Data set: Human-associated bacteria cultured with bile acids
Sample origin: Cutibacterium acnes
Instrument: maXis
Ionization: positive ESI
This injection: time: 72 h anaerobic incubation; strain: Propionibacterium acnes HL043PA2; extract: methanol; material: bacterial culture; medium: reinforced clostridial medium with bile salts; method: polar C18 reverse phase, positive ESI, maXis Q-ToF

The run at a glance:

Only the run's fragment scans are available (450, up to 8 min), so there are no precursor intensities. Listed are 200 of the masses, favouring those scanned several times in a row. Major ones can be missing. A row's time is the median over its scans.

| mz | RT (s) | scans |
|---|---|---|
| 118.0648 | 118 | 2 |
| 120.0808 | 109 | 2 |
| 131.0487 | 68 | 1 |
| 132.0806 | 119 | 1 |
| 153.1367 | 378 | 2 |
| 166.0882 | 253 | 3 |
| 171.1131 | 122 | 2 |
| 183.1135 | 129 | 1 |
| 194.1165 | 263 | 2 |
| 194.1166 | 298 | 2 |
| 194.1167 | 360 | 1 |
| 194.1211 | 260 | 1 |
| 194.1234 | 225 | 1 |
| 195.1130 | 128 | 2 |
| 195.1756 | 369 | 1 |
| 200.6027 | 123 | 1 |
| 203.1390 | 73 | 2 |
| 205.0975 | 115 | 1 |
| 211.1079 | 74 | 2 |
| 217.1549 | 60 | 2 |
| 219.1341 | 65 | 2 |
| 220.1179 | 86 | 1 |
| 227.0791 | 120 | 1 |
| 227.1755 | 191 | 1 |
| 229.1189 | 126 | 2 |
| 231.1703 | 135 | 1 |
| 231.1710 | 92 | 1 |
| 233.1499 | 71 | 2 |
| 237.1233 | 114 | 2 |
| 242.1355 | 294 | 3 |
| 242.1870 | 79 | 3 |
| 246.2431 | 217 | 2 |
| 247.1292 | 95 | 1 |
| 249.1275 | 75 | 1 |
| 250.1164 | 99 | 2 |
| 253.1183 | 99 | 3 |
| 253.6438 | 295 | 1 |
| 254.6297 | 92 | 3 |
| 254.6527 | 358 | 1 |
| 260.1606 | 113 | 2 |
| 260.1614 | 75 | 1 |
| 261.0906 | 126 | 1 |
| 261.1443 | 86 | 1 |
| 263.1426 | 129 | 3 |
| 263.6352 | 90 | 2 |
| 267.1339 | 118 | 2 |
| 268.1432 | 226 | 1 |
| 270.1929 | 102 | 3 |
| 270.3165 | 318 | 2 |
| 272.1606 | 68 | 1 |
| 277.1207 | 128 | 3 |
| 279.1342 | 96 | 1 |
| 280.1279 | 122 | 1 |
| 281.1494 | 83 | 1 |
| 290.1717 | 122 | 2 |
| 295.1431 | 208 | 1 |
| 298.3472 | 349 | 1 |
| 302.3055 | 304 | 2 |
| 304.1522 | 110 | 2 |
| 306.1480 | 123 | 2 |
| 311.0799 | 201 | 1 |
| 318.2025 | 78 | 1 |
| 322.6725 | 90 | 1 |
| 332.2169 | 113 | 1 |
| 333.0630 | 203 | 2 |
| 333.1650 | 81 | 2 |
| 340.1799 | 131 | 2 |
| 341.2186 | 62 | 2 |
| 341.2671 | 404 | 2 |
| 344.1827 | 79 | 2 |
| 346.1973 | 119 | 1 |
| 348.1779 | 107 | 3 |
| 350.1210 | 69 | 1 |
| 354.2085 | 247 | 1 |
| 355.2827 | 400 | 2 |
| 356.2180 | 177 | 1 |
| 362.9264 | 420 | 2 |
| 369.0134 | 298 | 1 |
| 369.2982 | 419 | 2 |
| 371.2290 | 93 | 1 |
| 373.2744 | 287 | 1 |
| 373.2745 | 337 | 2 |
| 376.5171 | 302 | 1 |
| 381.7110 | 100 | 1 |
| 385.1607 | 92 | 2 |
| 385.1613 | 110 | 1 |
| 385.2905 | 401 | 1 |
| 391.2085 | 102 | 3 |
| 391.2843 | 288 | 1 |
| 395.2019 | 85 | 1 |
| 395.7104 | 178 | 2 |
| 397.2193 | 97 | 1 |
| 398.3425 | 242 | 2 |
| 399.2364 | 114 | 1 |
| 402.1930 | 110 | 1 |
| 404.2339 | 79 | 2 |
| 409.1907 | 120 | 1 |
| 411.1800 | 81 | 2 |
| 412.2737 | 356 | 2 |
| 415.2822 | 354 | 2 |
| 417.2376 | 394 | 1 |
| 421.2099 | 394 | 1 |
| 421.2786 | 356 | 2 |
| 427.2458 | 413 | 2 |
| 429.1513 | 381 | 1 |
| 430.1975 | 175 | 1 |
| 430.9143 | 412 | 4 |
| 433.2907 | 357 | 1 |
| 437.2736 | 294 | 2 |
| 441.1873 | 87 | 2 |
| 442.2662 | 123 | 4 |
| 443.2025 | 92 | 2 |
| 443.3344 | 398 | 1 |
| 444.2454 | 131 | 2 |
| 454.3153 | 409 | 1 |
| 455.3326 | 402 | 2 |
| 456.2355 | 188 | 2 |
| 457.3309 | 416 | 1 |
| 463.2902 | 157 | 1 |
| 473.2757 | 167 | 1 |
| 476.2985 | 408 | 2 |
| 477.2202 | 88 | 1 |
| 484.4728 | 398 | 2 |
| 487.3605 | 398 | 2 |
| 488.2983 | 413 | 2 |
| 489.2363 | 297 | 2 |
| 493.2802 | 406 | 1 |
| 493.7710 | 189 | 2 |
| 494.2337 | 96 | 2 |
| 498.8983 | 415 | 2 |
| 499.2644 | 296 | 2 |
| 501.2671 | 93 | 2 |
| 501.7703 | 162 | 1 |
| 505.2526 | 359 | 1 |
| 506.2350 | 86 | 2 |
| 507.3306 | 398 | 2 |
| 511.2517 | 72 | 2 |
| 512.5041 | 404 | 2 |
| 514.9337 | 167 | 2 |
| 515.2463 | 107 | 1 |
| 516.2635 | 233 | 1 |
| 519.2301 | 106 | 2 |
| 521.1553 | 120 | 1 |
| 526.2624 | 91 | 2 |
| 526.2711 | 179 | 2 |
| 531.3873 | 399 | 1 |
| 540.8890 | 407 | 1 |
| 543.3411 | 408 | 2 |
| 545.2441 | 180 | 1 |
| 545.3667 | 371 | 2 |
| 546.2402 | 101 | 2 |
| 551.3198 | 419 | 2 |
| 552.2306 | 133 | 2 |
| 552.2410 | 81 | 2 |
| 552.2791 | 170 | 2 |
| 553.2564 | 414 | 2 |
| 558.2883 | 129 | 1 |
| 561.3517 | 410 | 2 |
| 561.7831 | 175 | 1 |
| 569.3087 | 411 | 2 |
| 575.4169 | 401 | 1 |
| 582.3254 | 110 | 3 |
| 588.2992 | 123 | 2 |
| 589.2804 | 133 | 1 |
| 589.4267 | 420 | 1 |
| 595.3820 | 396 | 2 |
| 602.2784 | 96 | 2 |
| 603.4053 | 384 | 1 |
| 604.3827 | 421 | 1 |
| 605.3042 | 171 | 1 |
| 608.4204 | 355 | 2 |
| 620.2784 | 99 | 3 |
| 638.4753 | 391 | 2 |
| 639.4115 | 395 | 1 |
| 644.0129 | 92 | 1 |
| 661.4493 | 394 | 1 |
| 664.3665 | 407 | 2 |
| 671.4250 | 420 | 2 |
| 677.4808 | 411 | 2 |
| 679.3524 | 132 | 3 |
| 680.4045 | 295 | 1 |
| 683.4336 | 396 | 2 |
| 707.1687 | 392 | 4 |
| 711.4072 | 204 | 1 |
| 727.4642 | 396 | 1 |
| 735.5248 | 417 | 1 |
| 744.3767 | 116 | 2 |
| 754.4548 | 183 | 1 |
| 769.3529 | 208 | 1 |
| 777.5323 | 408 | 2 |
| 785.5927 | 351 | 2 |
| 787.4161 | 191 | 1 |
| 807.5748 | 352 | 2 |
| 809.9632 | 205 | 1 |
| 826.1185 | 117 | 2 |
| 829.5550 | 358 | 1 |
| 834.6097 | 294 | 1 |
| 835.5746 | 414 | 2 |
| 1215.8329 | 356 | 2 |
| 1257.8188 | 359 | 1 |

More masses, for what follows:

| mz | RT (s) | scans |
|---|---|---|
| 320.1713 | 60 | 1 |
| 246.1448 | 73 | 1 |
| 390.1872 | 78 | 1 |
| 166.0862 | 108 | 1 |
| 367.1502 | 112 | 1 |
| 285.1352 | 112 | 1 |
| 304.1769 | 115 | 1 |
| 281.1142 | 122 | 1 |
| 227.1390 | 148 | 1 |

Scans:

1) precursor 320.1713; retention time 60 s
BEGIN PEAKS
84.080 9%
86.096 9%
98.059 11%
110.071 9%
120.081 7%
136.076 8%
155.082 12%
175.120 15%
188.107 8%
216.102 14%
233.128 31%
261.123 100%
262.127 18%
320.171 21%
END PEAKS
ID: [M+H]+ of C15H21N5O3; a weak lead is N=C(N)NCCCC1NC(=O)C(Cc2ccc(O)cc2)NC1=O or something close to it. Confidence 0.62.
Assigned peaks:
- m/z 86.096 C5H12N+
- m/z 98.059 C5H8NO+
- m/z 110.071 C5H8N3+
- m/z 120.081 C8H10N+
- m/z 136.076 C8H10NO+
- m/z 155.082 C7H11N2O2+
- m/z 188.107 C12H14NO+
- m/z 216.102 C13H14NO2+
- m/z 233.128 C13H17N2O2+
- m/z 261.123 C14H17N2O3+
- m/z 320.171 C15H22N5O3+ (precursor)

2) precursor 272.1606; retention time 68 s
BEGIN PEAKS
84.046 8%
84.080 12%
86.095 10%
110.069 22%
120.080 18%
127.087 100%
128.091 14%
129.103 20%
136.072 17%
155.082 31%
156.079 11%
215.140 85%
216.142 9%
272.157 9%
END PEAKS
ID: [M+H]+ of C12H21N3O4; a weak lead is Gly-Pro-Val, CC(C)C(NC(=O)C1CCCN1C(=O)CN)C(=O)O or something close to it. Confidence 0.64.
Assigned peaks:
- m/z 84.080 C5H10N+
- m/z 120.080 C8H10N+
- m/z 127.087 C6H11N2O+
- m/z 129.103 C6H13N2O+
- m/z 136.072 C3H10N3O3+
- m/z 155.082 C7H11N2O2+
- m/z 215.140 C10H19N2O3+

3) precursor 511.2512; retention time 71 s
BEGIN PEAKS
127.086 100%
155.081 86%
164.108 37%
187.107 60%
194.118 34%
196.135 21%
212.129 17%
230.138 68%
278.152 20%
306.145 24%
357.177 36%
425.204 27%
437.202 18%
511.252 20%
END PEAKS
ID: [M+H]+ of C22H34N6O8; a weak lead is CC(NC(=O)C1CCCN1C(=O)CNC(=O)C1CC(O)CN1C(=O)C1CCCN1C(=O)CN)C(=O)O or something close to it. Confidence 0.68.
Assigned peaks:
- m/z 127.086 C6H11N2O+
- m/z 155.081 C7H11N2O2+
- m/z 164.108 C10H14NO+
- m/z 187.107 C8H15N2O3+
- m/z 194.118 C11H16NO2+
- m/z 230.138 C11H20NO4+
- m/z 306.145 C15H20N3O4+
- m/z 357.177 C15H25N4O6+
- m/z 437.202 C20H29N4O7+
- m/z 511.252 C22H35N6O8+ (precursor)

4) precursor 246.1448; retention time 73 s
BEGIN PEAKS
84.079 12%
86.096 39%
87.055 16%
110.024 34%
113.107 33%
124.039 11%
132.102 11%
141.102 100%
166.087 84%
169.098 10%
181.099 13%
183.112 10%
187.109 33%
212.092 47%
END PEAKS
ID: [M+H]+ of C10H19N3O4; a weak lead is Asn-Leu, CC(C)CC(NC(=O)C(N)CC(N)=O)C(=O)O or something close to it. Confidence 0.52. Class: Carboxylic acids and derivatives.
Structure candidates for C10H19N3O4 [M+H]+, most likely first:
- Asn-Leu, CC(C)CC(NC(=O)C(N)CC(N)=O)C(=O)O (0.40)
- Asparaginyl-Isoleucine, CCC(C)C(NC(=O)C(N)CC(N)=O)C(=O)O (0.05)
- none of these (0.55)
Assigned peaks:
- m/z 86.096 C5H12N+
- m/z 87.055 C3H7N2O+
- m/z 110.024 C5H4NO2+
- m/z 113.107 C6H13N2+
- m/z 124.039 C6H6NO2+
- m/z 132.102 C6H14NO2+
- m/z 141.102 C7H13N2O+
- m/z 166.087 C9H12NO2+
- m/z 169.098 C8H13N2O2+
- m/z 183.112 C9H15N2O2+
- m/z 187.109 C8H15N2O3+

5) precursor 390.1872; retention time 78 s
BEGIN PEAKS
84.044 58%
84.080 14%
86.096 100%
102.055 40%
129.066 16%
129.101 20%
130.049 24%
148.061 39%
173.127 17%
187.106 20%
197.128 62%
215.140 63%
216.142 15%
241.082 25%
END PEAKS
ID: [M+H]+ of C16H27N3O8; a weak lead is Glu-Leu-Glu, CC(C)CC(NC(=O)C(N)CCC(=O)O)C(=O)NC(CCC(=O)O)C(=O)O or something close to it. Confidence 0.58. Class: Polypeptides.
Assigned peaks:
- m/z 84.044 C4H6NO+
- m/z 84.080 C5H10N+
- m/z 86.096 C5H12N+
- m/z 102.055 C4H8NO2+
- m/z 129.066 C5H9N2O2+
- m/z 130.049 C5H8NO3+
- m/z 148.061 C5H10NO4+
- m/z 197.128 C10H17N2O2+
- m/z 215.140 C10H19N2O3+
- m/z 241.082 C10H13N2O5+

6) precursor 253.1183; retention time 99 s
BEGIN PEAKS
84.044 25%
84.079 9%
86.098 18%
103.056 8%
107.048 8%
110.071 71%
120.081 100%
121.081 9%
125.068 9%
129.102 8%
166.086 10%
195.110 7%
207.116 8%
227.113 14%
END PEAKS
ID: C12H17N2O4+; most likely C12H16N2O4 as [M+H]+. No structure assigned. This scan alone may not settle the call. Confidence 0.91.
Structure candidates for C12H16N2O4 [M+H]+, most likely first:
- Ser-phe, NC(CO)C(=O)NC(Cc1ccccc1)C(=O)O (0.13)
- H-Phe-Ser-OH, NC(Cc1ccccc1)C(=O)NC(CO)C(=O)O (0.05)
- none of these (0.82)
Assigned peaks:
- m/z 84.044 C4H6NO+
- m/z 120.081 C8H10N+
- m/z 129.102 C6H13N2O+
- m/z 166.086 C9H12NO2+

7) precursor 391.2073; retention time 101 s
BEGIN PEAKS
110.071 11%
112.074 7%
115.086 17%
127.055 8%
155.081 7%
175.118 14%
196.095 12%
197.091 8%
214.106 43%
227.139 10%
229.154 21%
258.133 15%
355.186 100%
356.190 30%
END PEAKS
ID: C17H31N2O8+; most likely C17H30N2O8 as [M+H]+. No structure assigned. This scan alone may not settle the call. Confidence 0.77.
Assigned peaks:
- m/z 115.086 C5H11N2O+
- m/z 155.081 C7H11N2O2+
- m/z 197.091 C9H13N2O3+
- m/z 214.106 C10H16NO4+
- m/z 227.139 C11H19N2O3+
- m/z 229.154 C11H21N2O3+
- m/z 258.133 C12H20NO5+
- m/z 355.186 C17H27N2O6+

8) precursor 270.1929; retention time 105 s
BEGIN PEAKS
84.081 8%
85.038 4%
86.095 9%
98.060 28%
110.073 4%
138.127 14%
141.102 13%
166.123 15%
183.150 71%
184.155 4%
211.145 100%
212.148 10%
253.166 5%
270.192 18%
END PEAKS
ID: C12H24N5O2+; most likely C12H23N5O2 as [M+H]+. No structure assigned. Confidence 0.96. Class: Carboxylic acids and derivatives.
Structure candidates for C12H23N5O2 [M+H]+, most likely first:
- cyclo(L-Leu-Arg), CC(C)CC1NC(=O)C(CCCNC(=N)N)NC1=O (0.44)
- CCC(C)C1NC(=O)C(CCCNC(=N)N)NC1=O (in silico) (0.07)
- none of these (0.49)
Assigned peaks:
- m/z 84.081 C5H10N+
- m/z 98.060 C5H8NO+
- m/z 138.127 C9H16N+
- m/z 141.102 C7H13N2O+
- m/z 166.123 C10H16NO+
- m/z 183.150 C10H19N2O+
- m/z 211.145 C11H19N2O2+
- m/z 253.166 C12H21N4O2+
- m/z 270.192 C12H24N5O2+ (precursor)

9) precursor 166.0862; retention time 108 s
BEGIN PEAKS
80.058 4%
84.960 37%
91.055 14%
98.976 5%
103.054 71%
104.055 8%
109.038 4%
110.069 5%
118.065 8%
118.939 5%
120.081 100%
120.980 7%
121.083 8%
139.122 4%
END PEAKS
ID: Tentatively Phenylalanine, NC(Cc1ccccc1)C(=O)O (C9H11NO2, [M+H]+). Confidence 0.54.
Structure candidates for C9H11NO2 [M+H]+, most likely first:
- Phenylalanine, NC(Cc1ccccc1)C(=O)O (0.54)
- none of these (0.46)
Assigned peaks:
- m/z 91.055 C7H7+
- m/z 103.054 C8H7+
- m/z 118.065 C8H8N+
- m/z 120.081 C8H10N+

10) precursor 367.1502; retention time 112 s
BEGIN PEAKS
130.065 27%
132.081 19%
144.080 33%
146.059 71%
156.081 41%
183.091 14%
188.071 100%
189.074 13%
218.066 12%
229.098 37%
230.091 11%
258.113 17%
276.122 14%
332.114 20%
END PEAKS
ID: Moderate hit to 1-beta-D-Glucopyranosyl-L-tryptophan, NC(Cc1cn(C2OC(CO)C(O)C(O)C2O)c2ccccc12)C(=O)O; C17H22N2O7 as [M+H]+. The formula is firmer than the structure. Class: Nucleoside and nucleotide analogues.
Assigned peaks:
- m/z 130.065 C9H8N+
- m/z 132.081 C9H10N+
- m/z 144.080 C10H10N+
- m/z 146.059 C9H8NO+
- m/z 156.081 C11H10N+
- m/z 183.091 C12H11N2+
- m/z 188.071 C11H10NO2+
- m/z 218.066 C8H12NO6+
- m/z 229.098 C13H13N2O2+
- m/z 258.113 C15H16NO3+
- m/z 276.122 C15H18NO4+
- m/z 332.114 C17H18NO6+

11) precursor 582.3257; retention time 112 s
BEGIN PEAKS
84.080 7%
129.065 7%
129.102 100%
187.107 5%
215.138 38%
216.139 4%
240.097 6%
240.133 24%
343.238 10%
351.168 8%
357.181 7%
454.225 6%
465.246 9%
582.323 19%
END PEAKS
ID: C26H44N7O8+; most likely C26H43N7O8 as [M+H]+. No structure assigned. Confidence 0.94. Class: Polypeptides.
Assigned peaks:
- m/z 84.080 C5H10N+
- m/z 129.102 C6H13N2O+
- m/z 187.107 C8H15N2O3+
- m/z 215.138 C10H19N2O3+
- m/z 240.097 C10H14N3O4+
- m/z 240.133 C11H18N3O3+
- m/z 343.238 C21H31N2O2+
- m/z 357.181 C20H25N2O4+
- m/z 582.323 C26H44N7O8+ (precursor)

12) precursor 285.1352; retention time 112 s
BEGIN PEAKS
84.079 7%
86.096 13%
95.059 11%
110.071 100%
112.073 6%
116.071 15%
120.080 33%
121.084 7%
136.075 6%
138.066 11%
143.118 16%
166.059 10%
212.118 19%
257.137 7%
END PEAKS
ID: [M+H]+ of C15H16N4O2; a weak lead is CYCLO(-HIS-PHE), O=C1NC(Cc2cnc[nH]2)C(=O)NC1Cc1ccccc1 or something close to it. Confidence 0.58. Class: Carboxylic acids and derivatives.
Assigned peaks:
- m/z 86.096 C5H12N+
- m/z 95.059 C5H7N2+
- m/z 110.071 C5H8N3+
- m/z 116.071 C5H10NO2+
- m/z 120.080 C8H10N+
- m/z 136.075 C8H10NO+
- m/z 138.066 C6H8N3O+
- m/z 212.118 C13H14N3+

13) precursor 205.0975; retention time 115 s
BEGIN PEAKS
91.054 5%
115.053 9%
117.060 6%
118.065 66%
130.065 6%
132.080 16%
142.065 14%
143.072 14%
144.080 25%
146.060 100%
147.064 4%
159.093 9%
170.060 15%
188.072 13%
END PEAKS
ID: [M+H]+, C11H12N2O2, NC(Cc1c[nH]c2ccccc12)C(=O)O, Tryptophan [level 2]. (Organoheterocyclic compounds > Indoles and derivatives).
Assigned peaks:
- m/z 91.054 C7H7+
- m/z 115.053 C9H7+
- m/z 118.065 C8H8N+
- m/z 130.065 C9H8N+ indolylmethyl (quinolinium)
- m/z 132.080 C9H10N+
- m/z 142.065 C10H8N+
- m/z 143.072 C10H9N+•
- m/z 144.080 C10H10N+
- m/z 146.060 C9H8NO+
- m/z 159.093 C10H11N2+ tryptophan immonium
- m/z 170.060 C11H8NO+

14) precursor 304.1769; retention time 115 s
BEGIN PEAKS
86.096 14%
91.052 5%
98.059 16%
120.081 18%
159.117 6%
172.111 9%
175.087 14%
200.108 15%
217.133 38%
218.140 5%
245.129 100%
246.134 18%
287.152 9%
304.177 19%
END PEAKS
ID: Likely N=C(N)NCCCC1NC(=O)C(Cc2ccccc2)NC1=O or a close isomer (C15H21N5O2, [M+H]+). Confidence 0.74. Class: Carboxylic acids and derivatives.
Assigned peaks:
- m/z 86.096 C5H12N+
- m/z 120.081 C8H10N+
- m/z 159.117 C12H15+
- m/z 175.087 C10H11N2O+
- m/z 200.108 C13H14NO+
- m/z 217.133 C13H17N2O+
- m/z 218.140 C11H16N5+
- m/z 245.129 C14H17N2O2+
- m/z 287.152 C15H19N4O2+
- m/z 304.177 C15H22N5O2+ (precursor)

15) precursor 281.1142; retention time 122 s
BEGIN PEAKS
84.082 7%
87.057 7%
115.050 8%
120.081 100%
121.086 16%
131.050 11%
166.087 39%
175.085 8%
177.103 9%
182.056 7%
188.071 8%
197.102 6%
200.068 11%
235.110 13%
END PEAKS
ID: [M+H]+ of C13H16N2O5; a weak lead is Asp-Phe, NC(CC(=O)O)C(=O)NC(Cc1ccccc1)C(=O)O or something close to it. Confidence 0.56. Class: Carboxylic acids and derivatives.
Assigned peaks:
- m/z 115.050 C4H7N2O2+
- m/z 120.081 C8H10N+
- m/z 166.087 C9H12NO2+
- m/z 177.103 C10H13N2O+
- m/z 188.071 C11H10NO2+
- m/z 200.068 C9H12O5+•

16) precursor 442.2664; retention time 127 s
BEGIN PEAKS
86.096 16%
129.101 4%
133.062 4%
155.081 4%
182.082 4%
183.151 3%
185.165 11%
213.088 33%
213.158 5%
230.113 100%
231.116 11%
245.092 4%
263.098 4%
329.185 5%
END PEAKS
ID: C20H36N5O6+; most likely C20H35N5O6 as [M+H]+. No structure assigned. Confidence 0.93.
Structure candidates for C20H35N5O6 [M+H]+, most likely first:
- CCC(C)C(N)C(=O)NC(C(=O)N1CCCC1C(=O)NC(CC(N)=O)C(=O)O)C(C)C (in silico) (0.10)
- CC(C)CC(N)C(=O)NC(C(=O)N1CCCC1C(=O)NC(CC(N)=O)C(=O)O)C(C)C (in silico) (0.07)
- none of these (0.83)
Assigned peaks:
- m/z 86.096 C5H12N+
- m/z 155.081 C7H11N2O2+
- m/z 185.165 C10H21N2O+
- m/z 213.088 C12H11N3O+•
- m/z 230.113 C9H16N3O4+

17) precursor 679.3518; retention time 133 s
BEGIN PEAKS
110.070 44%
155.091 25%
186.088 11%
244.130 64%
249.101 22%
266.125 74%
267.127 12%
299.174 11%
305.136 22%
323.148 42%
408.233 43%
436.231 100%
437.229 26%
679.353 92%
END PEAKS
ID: C29H47N10O9+; most likely C29H46N10O9 as [M+H]+. No structure assigned. Confidence 0.97. Class: Polypeptides.
Structure candidates for C29H46N10O9 [M+H]+, most likely first:
- CC(C)CC(NC(=O)CNC(=O)C(CCC(N)=O)NC(=O)C(N)Cc1cnc[nH]1)C(=O)N1CCCC1C(=O)NC(CCC(N)=O)C(=O)O (0.46)
- CCC(C)C(NC(=O)CNC(=O)C(CCC(N)=O)NC(=O)C(N)Cc1cnc[nH]1)C(=O)N1CCCC1C(=O)NC(CCC(N)=O)C(=O)O (in silico) (0.05)
- none of these (0.49)

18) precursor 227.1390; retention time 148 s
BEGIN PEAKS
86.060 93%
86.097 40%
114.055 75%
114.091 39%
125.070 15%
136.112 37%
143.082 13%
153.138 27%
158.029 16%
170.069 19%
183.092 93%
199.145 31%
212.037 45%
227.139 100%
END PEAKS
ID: Likely cyclo(L-Leu-L-4-Hyp), CC(C)CC1NC(=O)C2CC(O)CN2C1=O or a close isomer (C11H18N2O3, [M+H]+). Confidence 0.81. Class: Carboxylic acids and derivatives.
Structure candidates for C11H18N2O3 [M+H]+, most likely first:
- cyclo(L-Leu-L-4-Hyp), CC(C)CC1NC(=O)C2CC(O)CN2C1=O (0.25)
- CC(C)CC1NC(=O)C2C(O)CCN2C1=O (0.13)
- CCC(C)C1NC(=O)C2CC(O)CN2C1=O (0.05)
- none of these (0.57)
Assigned peaks:
- m/z 86.060 C4H8NO+
- m/z 86.097 C5H12N+
- m/z 114.055 C5H8NO2+
- m/z 114.091 C6H12NO+
- m/z 125.070 C6H9N2O+
- m/z 136.112 C9H14N+
- m/z 143.082 C6H11N2O2+
- m/z 153.138 C9H17N2+
- m/z 170.069 C7H10N2O3+•
- m/z 227.139 C11H19N2O3+ (precursor)

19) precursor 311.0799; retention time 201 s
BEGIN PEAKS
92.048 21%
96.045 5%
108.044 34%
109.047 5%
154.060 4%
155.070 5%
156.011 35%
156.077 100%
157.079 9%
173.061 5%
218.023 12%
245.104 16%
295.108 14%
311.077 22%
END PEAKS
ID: Likely Sulfadimethoxine, COc1cc(NS(=O)(=O)c2ccc(N)cc2)nc(OC)n1 (C12H14N4O4S, [M+H]+). Confidence 0.76. Class: Benzene and substituted derivatives.
Structure candidates for C12H14N4O4S [M+H]+, most likely first:
- Sulfadimethoxine, COc1cc(NS(=O)(=O)c2ccc(N)cc2)nc(OC)n1 (0.76)
- sulphamoprine, COc1cc(OC)nc(NS(=O)(=O)c2ccc(N)cc2)n1 (0.09)
- Sulfadoxine, COc1ncnc(NS(=O)(=O)c2ccc(N)cc2)c1OC (0.05)
- none of these (0.10)
Assigned peaks:
- m/z 96.045 C5H6NO+
- m/z 108.044 C6H6NO+
- m/z 155.070 C8H11O3+
- m/z 156.011 C6H6NO2S+
- m/z 156.077 C6H10N3O2+
- m/z 218.023 C6H8N3O4S+
- m/z 245.104 C12H13N4O2+
- m/z 311.077 C12H15N4O4S+ (precursor)

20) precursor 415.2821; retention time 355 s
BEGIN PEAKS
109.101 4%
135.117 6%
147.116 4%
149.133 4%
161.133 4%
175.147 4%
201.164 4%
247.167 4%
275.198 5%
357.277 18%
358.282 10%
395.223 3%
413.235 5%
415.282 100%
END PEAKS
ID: ChenoDeoxyCholic acid, CC(CCC(=O)O)C1CCC2C3C(O)CC4CC(O)CCC4(C)C3CCC12C or a close isomer (C24H40O4, [M+Na]+). Confidence 0.93. Class: Steroids and steroid derivatives.
Assigned peaks:
- m/z 109.101 C8H13+
- m/z 135.117 C10H15+
- m/z 147.116 C11H15+
- m/z 149.133 C11H17+
- m/z 161.133 C12H17+
- m/z 175.147 C13H19+
- m/z 201.164 C15H21+
- m/z 247.167 C14H24NaO2+
- m/z 275.198 C16H28NaO2+
- m/z 415.282 C24H40NaO4+ (precursor)

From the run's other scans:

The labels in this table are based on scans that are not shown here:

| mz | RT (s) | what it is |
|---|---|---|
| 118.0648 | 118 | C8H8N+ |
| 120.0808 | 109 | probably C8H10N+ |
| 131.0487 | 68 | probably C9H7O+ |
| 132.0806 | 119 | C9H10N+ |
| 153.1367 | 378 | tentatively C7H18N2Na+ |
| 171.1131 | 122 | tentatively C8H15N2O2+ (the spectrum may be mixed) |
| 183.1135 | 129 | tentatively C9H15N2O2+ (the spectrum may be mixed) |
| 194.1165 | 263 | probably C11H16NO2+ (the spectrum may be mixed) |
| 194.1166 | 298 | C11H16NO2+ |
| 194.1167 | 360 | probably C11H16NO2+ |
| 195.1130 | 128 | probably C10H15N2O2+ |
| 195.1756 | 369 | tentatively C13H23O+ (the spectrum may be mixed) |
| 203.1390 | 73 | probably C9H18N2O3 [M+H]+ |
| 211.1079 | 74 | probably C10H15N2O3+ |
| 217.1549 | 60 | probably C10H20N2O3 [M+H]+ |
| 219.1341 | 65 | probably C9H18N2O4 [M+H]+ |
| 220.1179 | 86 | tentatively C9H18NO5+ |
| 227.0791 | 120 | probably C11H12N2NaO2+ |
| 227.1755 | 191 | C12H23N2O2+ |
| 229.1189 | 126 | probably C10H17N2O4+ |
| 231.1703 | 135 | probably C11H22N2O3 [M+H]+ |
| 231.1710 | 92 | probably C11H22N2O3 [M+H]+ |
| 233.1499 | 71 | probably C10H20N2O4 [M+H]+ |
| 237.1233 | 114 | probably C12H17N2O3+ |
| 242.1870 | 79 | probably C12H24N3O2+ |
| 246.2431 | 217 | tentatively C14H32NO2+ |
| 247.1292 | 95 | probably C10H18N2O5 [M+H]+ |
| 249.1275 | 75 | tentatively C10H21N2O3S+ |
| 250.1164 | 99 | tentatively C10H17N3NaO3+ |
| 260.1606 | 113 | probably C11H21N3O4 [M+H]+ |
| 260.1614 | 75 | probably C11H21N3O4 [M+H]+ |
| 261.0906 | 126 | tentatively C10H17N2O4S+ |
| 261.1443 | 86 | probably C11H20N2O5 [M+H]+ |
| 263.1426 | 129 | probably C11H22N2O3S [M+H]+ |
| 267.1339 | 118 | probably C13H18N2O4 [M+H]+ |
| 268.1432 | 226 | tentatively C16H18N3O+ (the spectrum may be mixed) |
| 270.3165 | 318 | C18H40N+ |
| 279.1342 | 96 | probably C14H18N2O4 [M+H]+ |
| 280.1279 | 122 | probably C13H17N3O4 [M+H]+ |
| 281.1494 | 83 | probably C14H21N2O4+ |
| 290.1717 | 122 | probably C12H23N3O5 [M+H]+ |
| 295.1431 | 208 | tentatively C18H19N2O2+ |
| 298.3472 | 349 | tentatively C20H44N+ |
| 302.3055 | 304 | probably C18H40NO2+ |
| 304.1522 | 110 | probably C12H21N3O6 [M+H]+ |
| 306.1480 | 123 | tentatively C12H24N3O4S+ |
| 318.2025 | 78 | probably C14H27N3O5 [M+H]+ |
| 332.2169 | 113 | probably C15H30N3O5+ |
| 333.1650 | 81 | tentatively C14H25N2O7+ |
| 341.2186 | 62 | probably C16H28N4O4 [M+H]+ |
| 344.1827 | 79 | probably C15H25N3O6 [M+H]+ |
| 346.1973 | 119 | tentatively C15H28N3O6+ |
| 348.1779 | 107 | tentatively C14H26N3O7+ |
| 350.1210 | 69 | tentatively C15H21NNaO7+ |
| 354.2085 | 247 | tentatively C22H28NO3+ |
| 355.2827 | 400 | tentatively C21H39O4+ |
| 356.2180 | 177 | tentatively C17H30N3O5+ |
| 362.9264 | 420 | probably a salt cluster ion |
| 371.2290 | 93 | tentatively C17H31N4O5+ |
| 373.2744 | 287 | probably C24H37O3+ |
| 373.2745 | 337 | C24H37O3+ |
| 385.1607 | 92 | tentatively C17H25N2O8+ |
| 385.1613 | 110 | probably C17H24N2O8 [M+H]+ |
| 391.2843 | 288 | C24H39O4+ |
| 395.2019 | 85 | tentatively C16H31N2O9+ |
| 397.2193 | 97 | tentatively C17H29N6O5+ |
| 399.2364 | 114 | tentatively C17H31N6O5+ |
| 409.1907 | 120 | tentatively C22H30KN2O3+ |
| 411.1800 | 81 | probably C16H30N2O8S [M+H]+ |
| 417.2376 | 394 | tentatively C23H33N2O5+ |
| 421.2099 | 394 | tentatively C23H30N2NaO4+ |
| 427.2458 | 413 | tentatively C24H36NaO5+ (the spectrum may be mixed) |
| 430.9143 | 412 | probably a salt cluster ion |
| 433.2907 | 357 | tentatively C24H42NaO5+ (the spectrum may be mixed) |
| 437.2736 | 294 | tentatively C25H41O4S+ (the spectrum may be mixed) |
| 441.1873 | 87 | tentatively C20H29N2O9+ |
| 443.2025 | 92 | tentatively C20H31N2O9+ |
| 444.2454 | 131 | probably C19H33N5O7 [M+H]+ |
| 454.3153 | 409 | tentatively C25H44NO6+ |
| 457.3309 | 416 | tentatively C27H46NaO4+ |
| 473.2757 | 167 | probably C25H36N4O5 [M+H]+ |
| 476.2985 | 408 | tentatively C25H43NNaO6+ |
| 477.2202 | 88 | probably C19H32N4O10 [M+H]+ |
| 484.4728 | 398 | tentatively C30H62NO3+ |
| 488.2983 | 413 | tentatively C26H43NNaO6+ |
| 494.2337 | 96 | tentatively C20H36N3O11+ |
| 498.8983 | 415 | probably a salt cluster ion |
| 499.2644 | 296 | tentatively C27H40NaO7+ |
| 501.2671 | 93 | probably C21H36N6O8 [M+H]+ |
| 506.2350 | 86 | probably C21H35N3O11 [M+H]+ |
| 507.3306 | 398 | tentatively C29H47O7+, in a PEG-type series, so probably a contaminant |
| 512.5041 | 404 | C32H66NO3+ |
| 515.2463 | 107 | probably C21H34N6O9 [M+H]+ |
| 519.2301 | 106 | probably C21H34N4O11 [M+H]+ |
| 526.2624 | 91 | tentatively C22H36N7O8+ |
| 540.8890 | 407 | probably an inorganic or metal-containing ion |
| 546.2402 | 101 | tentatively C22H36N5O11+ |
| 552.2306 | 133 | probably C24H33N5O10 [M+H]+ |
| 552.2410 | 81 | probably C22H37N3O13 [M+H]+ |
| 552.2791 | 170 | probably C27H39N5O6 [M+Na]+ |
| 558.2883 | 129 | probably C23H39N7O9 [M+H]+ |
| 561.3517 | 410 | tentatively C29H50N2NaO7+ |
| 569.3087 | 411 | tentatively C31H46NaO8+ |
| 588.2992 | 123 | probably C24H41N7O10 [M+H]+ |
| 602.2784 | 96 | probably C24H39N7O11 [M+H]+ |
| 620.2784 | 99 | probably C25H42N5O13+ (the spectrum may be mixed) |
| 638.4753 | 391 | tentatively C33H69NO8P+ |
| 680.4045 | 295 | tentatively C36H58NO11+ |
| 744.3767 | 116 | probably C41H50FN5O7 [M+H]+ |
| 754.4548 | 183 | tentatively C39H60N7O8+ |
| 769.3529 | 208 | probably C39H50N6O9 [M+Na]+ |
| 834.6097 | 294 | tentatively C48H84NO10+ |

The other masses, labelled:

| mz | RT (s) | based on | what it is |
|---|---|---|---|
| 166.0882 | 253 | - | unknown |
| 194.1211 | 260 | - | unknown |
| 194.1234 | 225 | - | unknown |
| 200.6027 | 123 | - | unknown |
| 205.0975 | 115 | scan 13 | putatively Tryptophan, C11H12N2O2 [M+H]+ |
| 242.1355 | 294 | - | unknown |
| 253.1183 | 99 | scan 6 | probably C12H16N2O4 [M+H]+ |
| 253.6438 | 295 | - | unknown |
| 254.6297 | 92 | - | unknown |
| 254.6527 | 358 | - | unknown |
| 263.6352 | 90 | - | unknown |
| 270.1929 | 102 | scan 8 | probably C12H23N5O2 [M+H]+ |
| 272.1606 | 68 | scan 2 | tentatively Gly-Pro-Val or an isomer, C12H21N3O4 [M+H]+ |
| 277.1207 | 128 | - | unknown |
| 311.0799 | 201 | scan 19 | likely Sulfadimethoxine, C12H14N4O4S [M+H]+, often an added standard |
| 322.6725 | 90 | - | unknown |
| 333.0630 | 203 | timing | probably [M+Na]+ of the molecule that gives 311.0799 (likely Sulfadimethoxine), often an added standard |
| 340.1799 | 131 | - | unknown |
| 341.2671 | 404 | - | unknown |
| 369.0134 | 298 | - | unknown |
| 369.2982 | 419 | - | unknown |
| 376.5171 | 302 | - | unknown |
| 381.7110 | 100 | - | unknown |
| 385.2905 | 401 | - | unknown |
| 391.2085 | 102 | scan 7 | probably C17H30N2O8 [M+H]+ |
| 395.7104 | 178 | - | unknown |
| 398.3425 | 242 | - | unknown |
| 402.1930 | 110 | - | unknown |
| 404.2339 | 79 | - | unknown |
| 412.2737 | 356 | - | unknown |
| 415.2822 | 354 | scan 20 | ChenoDeoxyCholic acid or an isomer, C24H40O4 [M+Na]+ |
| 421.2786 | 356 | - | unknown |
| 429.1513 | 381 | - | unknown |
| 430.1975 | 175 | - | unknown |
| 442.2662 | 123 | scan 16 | probably C20H35N5O6 [M+H]+ |
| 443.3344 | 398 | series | probably a PEG-type polymer or detergent, in a series 44.026 Da apart in neutral mass |
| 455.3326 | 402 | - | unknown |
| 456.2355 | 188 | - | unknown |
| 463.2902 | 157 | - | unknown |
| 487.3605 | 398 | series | probably a PEG-type polymer or detergent, in a series 44.026 Da apart in neutral mass |
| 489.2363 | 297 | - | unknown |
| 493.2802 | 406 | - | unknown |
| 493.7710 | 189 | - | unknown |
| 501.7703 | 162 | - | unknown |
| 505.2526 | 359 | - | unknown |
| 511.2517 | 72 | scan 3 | tentatively CC(NC(=O)C1CCCN1C(=O)CNC(=O)C1CC(O)CN1C(=O)C1CCCN1C(=O)CN)C(=O)O or an isomer, C22H34N6O8 [M+H]+ |
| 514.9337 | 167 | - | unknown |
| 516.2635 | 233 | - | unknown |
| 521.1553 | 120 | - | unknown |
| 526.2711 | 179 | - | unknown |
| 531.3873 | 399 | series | probably a PEG-type polymer or detergent, in a series 44.026 Da apart in neutral mass |
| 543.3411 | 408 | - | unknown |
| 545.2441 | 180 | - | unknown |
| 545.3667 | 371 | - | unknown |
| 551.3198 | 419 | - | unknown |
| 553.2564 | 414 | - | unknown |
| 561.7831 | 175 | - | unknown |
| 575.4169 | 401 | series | probably a PEG-type polymer or detergent, in a series 44.026 Da apart in neutral mass |
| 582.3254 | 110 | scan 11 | probably C26H43N7O8 [M+H]+ |
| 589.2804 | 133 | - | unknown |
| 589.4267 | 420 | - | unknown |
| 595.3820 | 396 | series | probably a PEG-type polymer or detergent, in a series 44.026 Da apart in neutral mass |
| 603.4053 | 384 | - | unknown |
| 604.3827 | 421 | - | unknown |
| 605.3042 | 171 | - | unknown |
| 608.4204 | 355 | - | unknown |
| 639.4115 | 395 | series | probably a PEG-type polymer or detergent, in a series 44.026 Da apart in neutral mass |
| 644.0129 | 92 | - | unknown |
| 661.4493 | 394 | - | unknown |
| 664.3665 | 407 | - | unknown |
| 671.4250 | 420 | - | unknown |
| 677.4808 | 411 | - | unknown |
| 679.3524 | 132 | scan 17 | probably C29H46N10O9 [M+H]+ |
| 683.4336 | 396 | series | probably a PEG-type polymer or detergent, in a series 44.026 Da apart in neutral mass |
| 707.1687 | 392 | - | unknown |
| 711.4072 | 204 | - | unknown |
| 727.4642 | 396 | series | probably a PEG-type polymer or detergent, in a series 44.026 Da apart in neutral mass |
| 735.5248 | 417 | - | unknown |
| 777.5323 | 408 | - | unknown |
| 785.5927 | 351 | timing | probably [2M+H]+ of the molecule that gives 415.2822 (ChenoDeoxyCholic acid or an isomer) |
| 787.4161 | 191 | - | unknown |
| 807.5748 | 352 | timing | probably [2M+Na]+ of the molecule that gives 415.2822 (ChenoDeoxyCholic acid or an isomer) |
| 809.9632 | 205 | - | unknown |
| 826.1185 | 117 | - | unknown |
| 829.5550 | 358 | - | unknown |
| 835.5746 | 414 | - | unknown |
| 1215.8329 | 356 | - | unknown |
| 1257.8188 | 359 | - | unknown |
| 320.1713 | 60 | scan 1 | tentatively N=C(N)NCCCC1NC(=O)C(Cc2ccc(O)cc2)NC1=O or an isomer, C15H21N5O3 [M+H]+ |
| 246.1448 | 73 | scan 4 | tentatively Asn-Leu or an isomer, C10H19N3O4 [M+H]+ |
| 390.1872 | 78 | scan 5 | tentatively Glu-Leu-Glu or an isomer, C16H27N3O8 [M+H]+ |
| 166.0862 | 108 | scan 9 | tentatively Phenylalanine, C9H11NO2 [M+H]+ |
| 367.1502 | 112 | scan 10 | tentatively 1-beta-D-Glucopyranosyl-L-tryptophan or an isomer, C17H22N2O7 [M+H]+ |
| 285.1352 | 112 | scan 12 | tentatively CYCLO(-HIS-PHE) or an isomer, C15H16N4O2 [M+H]+ |
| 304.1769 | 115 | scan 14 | likely N=C(N)NCCCC1NC(=O)C(Cc2ccccc2)NC1=O or an isomer, C15H21N5O2 [M+H]+ |
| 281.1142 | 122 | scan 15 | tentatively Asp-Phe or an isomer, C13H16N2O5 [M+H]+ |
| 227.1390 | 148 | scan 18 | likely cyclo(L-Leu-L-4-Hyp) or an isomer, C11H18N2O3 [M+H]+ |

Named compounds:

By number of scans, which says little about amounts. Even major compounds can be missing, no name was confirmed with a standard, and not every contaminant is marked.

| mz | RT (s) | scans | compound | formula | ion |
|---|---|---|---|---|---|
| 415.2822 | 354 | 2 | ChenoDeoxyCholic acid or an isomer | C24H40O4 | [M+Na]+ |
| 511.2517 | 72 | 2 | tentatively CC(NC(=O)C1CCCN1C(=O)CNC(=O)C1CC(O)CN1C(=O)C1CCCN1C(=O)CN)C(=O)O or an isomer | C22H34N6O8 | [M+H]+ |
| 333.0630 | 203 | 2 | likely Sulfadimethoxine, often an added standard | C12H14N4O4S | probably [M+Na]+ |
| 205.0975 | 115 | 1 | putatively Tryptophan | C11H12N2O2 | [M+H]+ |
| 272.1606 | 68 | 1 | tentatively Gly-Pro-Val or an isomer | C12H21N3O4 | [M+H]+ |
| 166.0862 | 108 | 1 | tentatively Phenylalanine | C9H11NO2 | [M+H]+ |
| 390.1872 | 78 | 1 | tentatively Glu-Leu-Glu or an isomer | C16H27N3O8 | [M+H]+ |
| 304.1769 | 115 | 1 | likely N=C(N)NCCCC1NC(=O)C(Cc2ccccc2)NC1=O or an isomer | C15H21N5O2 | [M+H]+ |
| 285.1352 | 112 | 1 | tentatively CYCLO(-HIS-PHE) or an isomer | C15H16N4O2 | [M+H]+ |
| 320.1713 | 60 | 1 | tentatively N=C(N)NCCCC1NC(=O)C(Cc2ccc(O)cc2)NC1=O or an isomer | C15H21N5O3 | [M+H]+ |
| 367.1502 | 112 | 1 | tentatively 1-beta-D-Glucopyranosyl-L-tryptophan or an isomer | C17H22N2O7 | [M+H]+ |
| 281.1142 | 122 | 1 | tentatively Asp-Phe or an isomer | C13H16N2O5 | [M+H]+ |
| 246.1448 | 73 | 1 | tentatively Asn-Leu or an isomer | C10H19N3O4 | [M+H]+ |
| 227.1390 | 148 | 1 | likely cyclo(L-Leu-L-4-Hyp) or an isomer | C11H18N2O3 | [M+H]+ |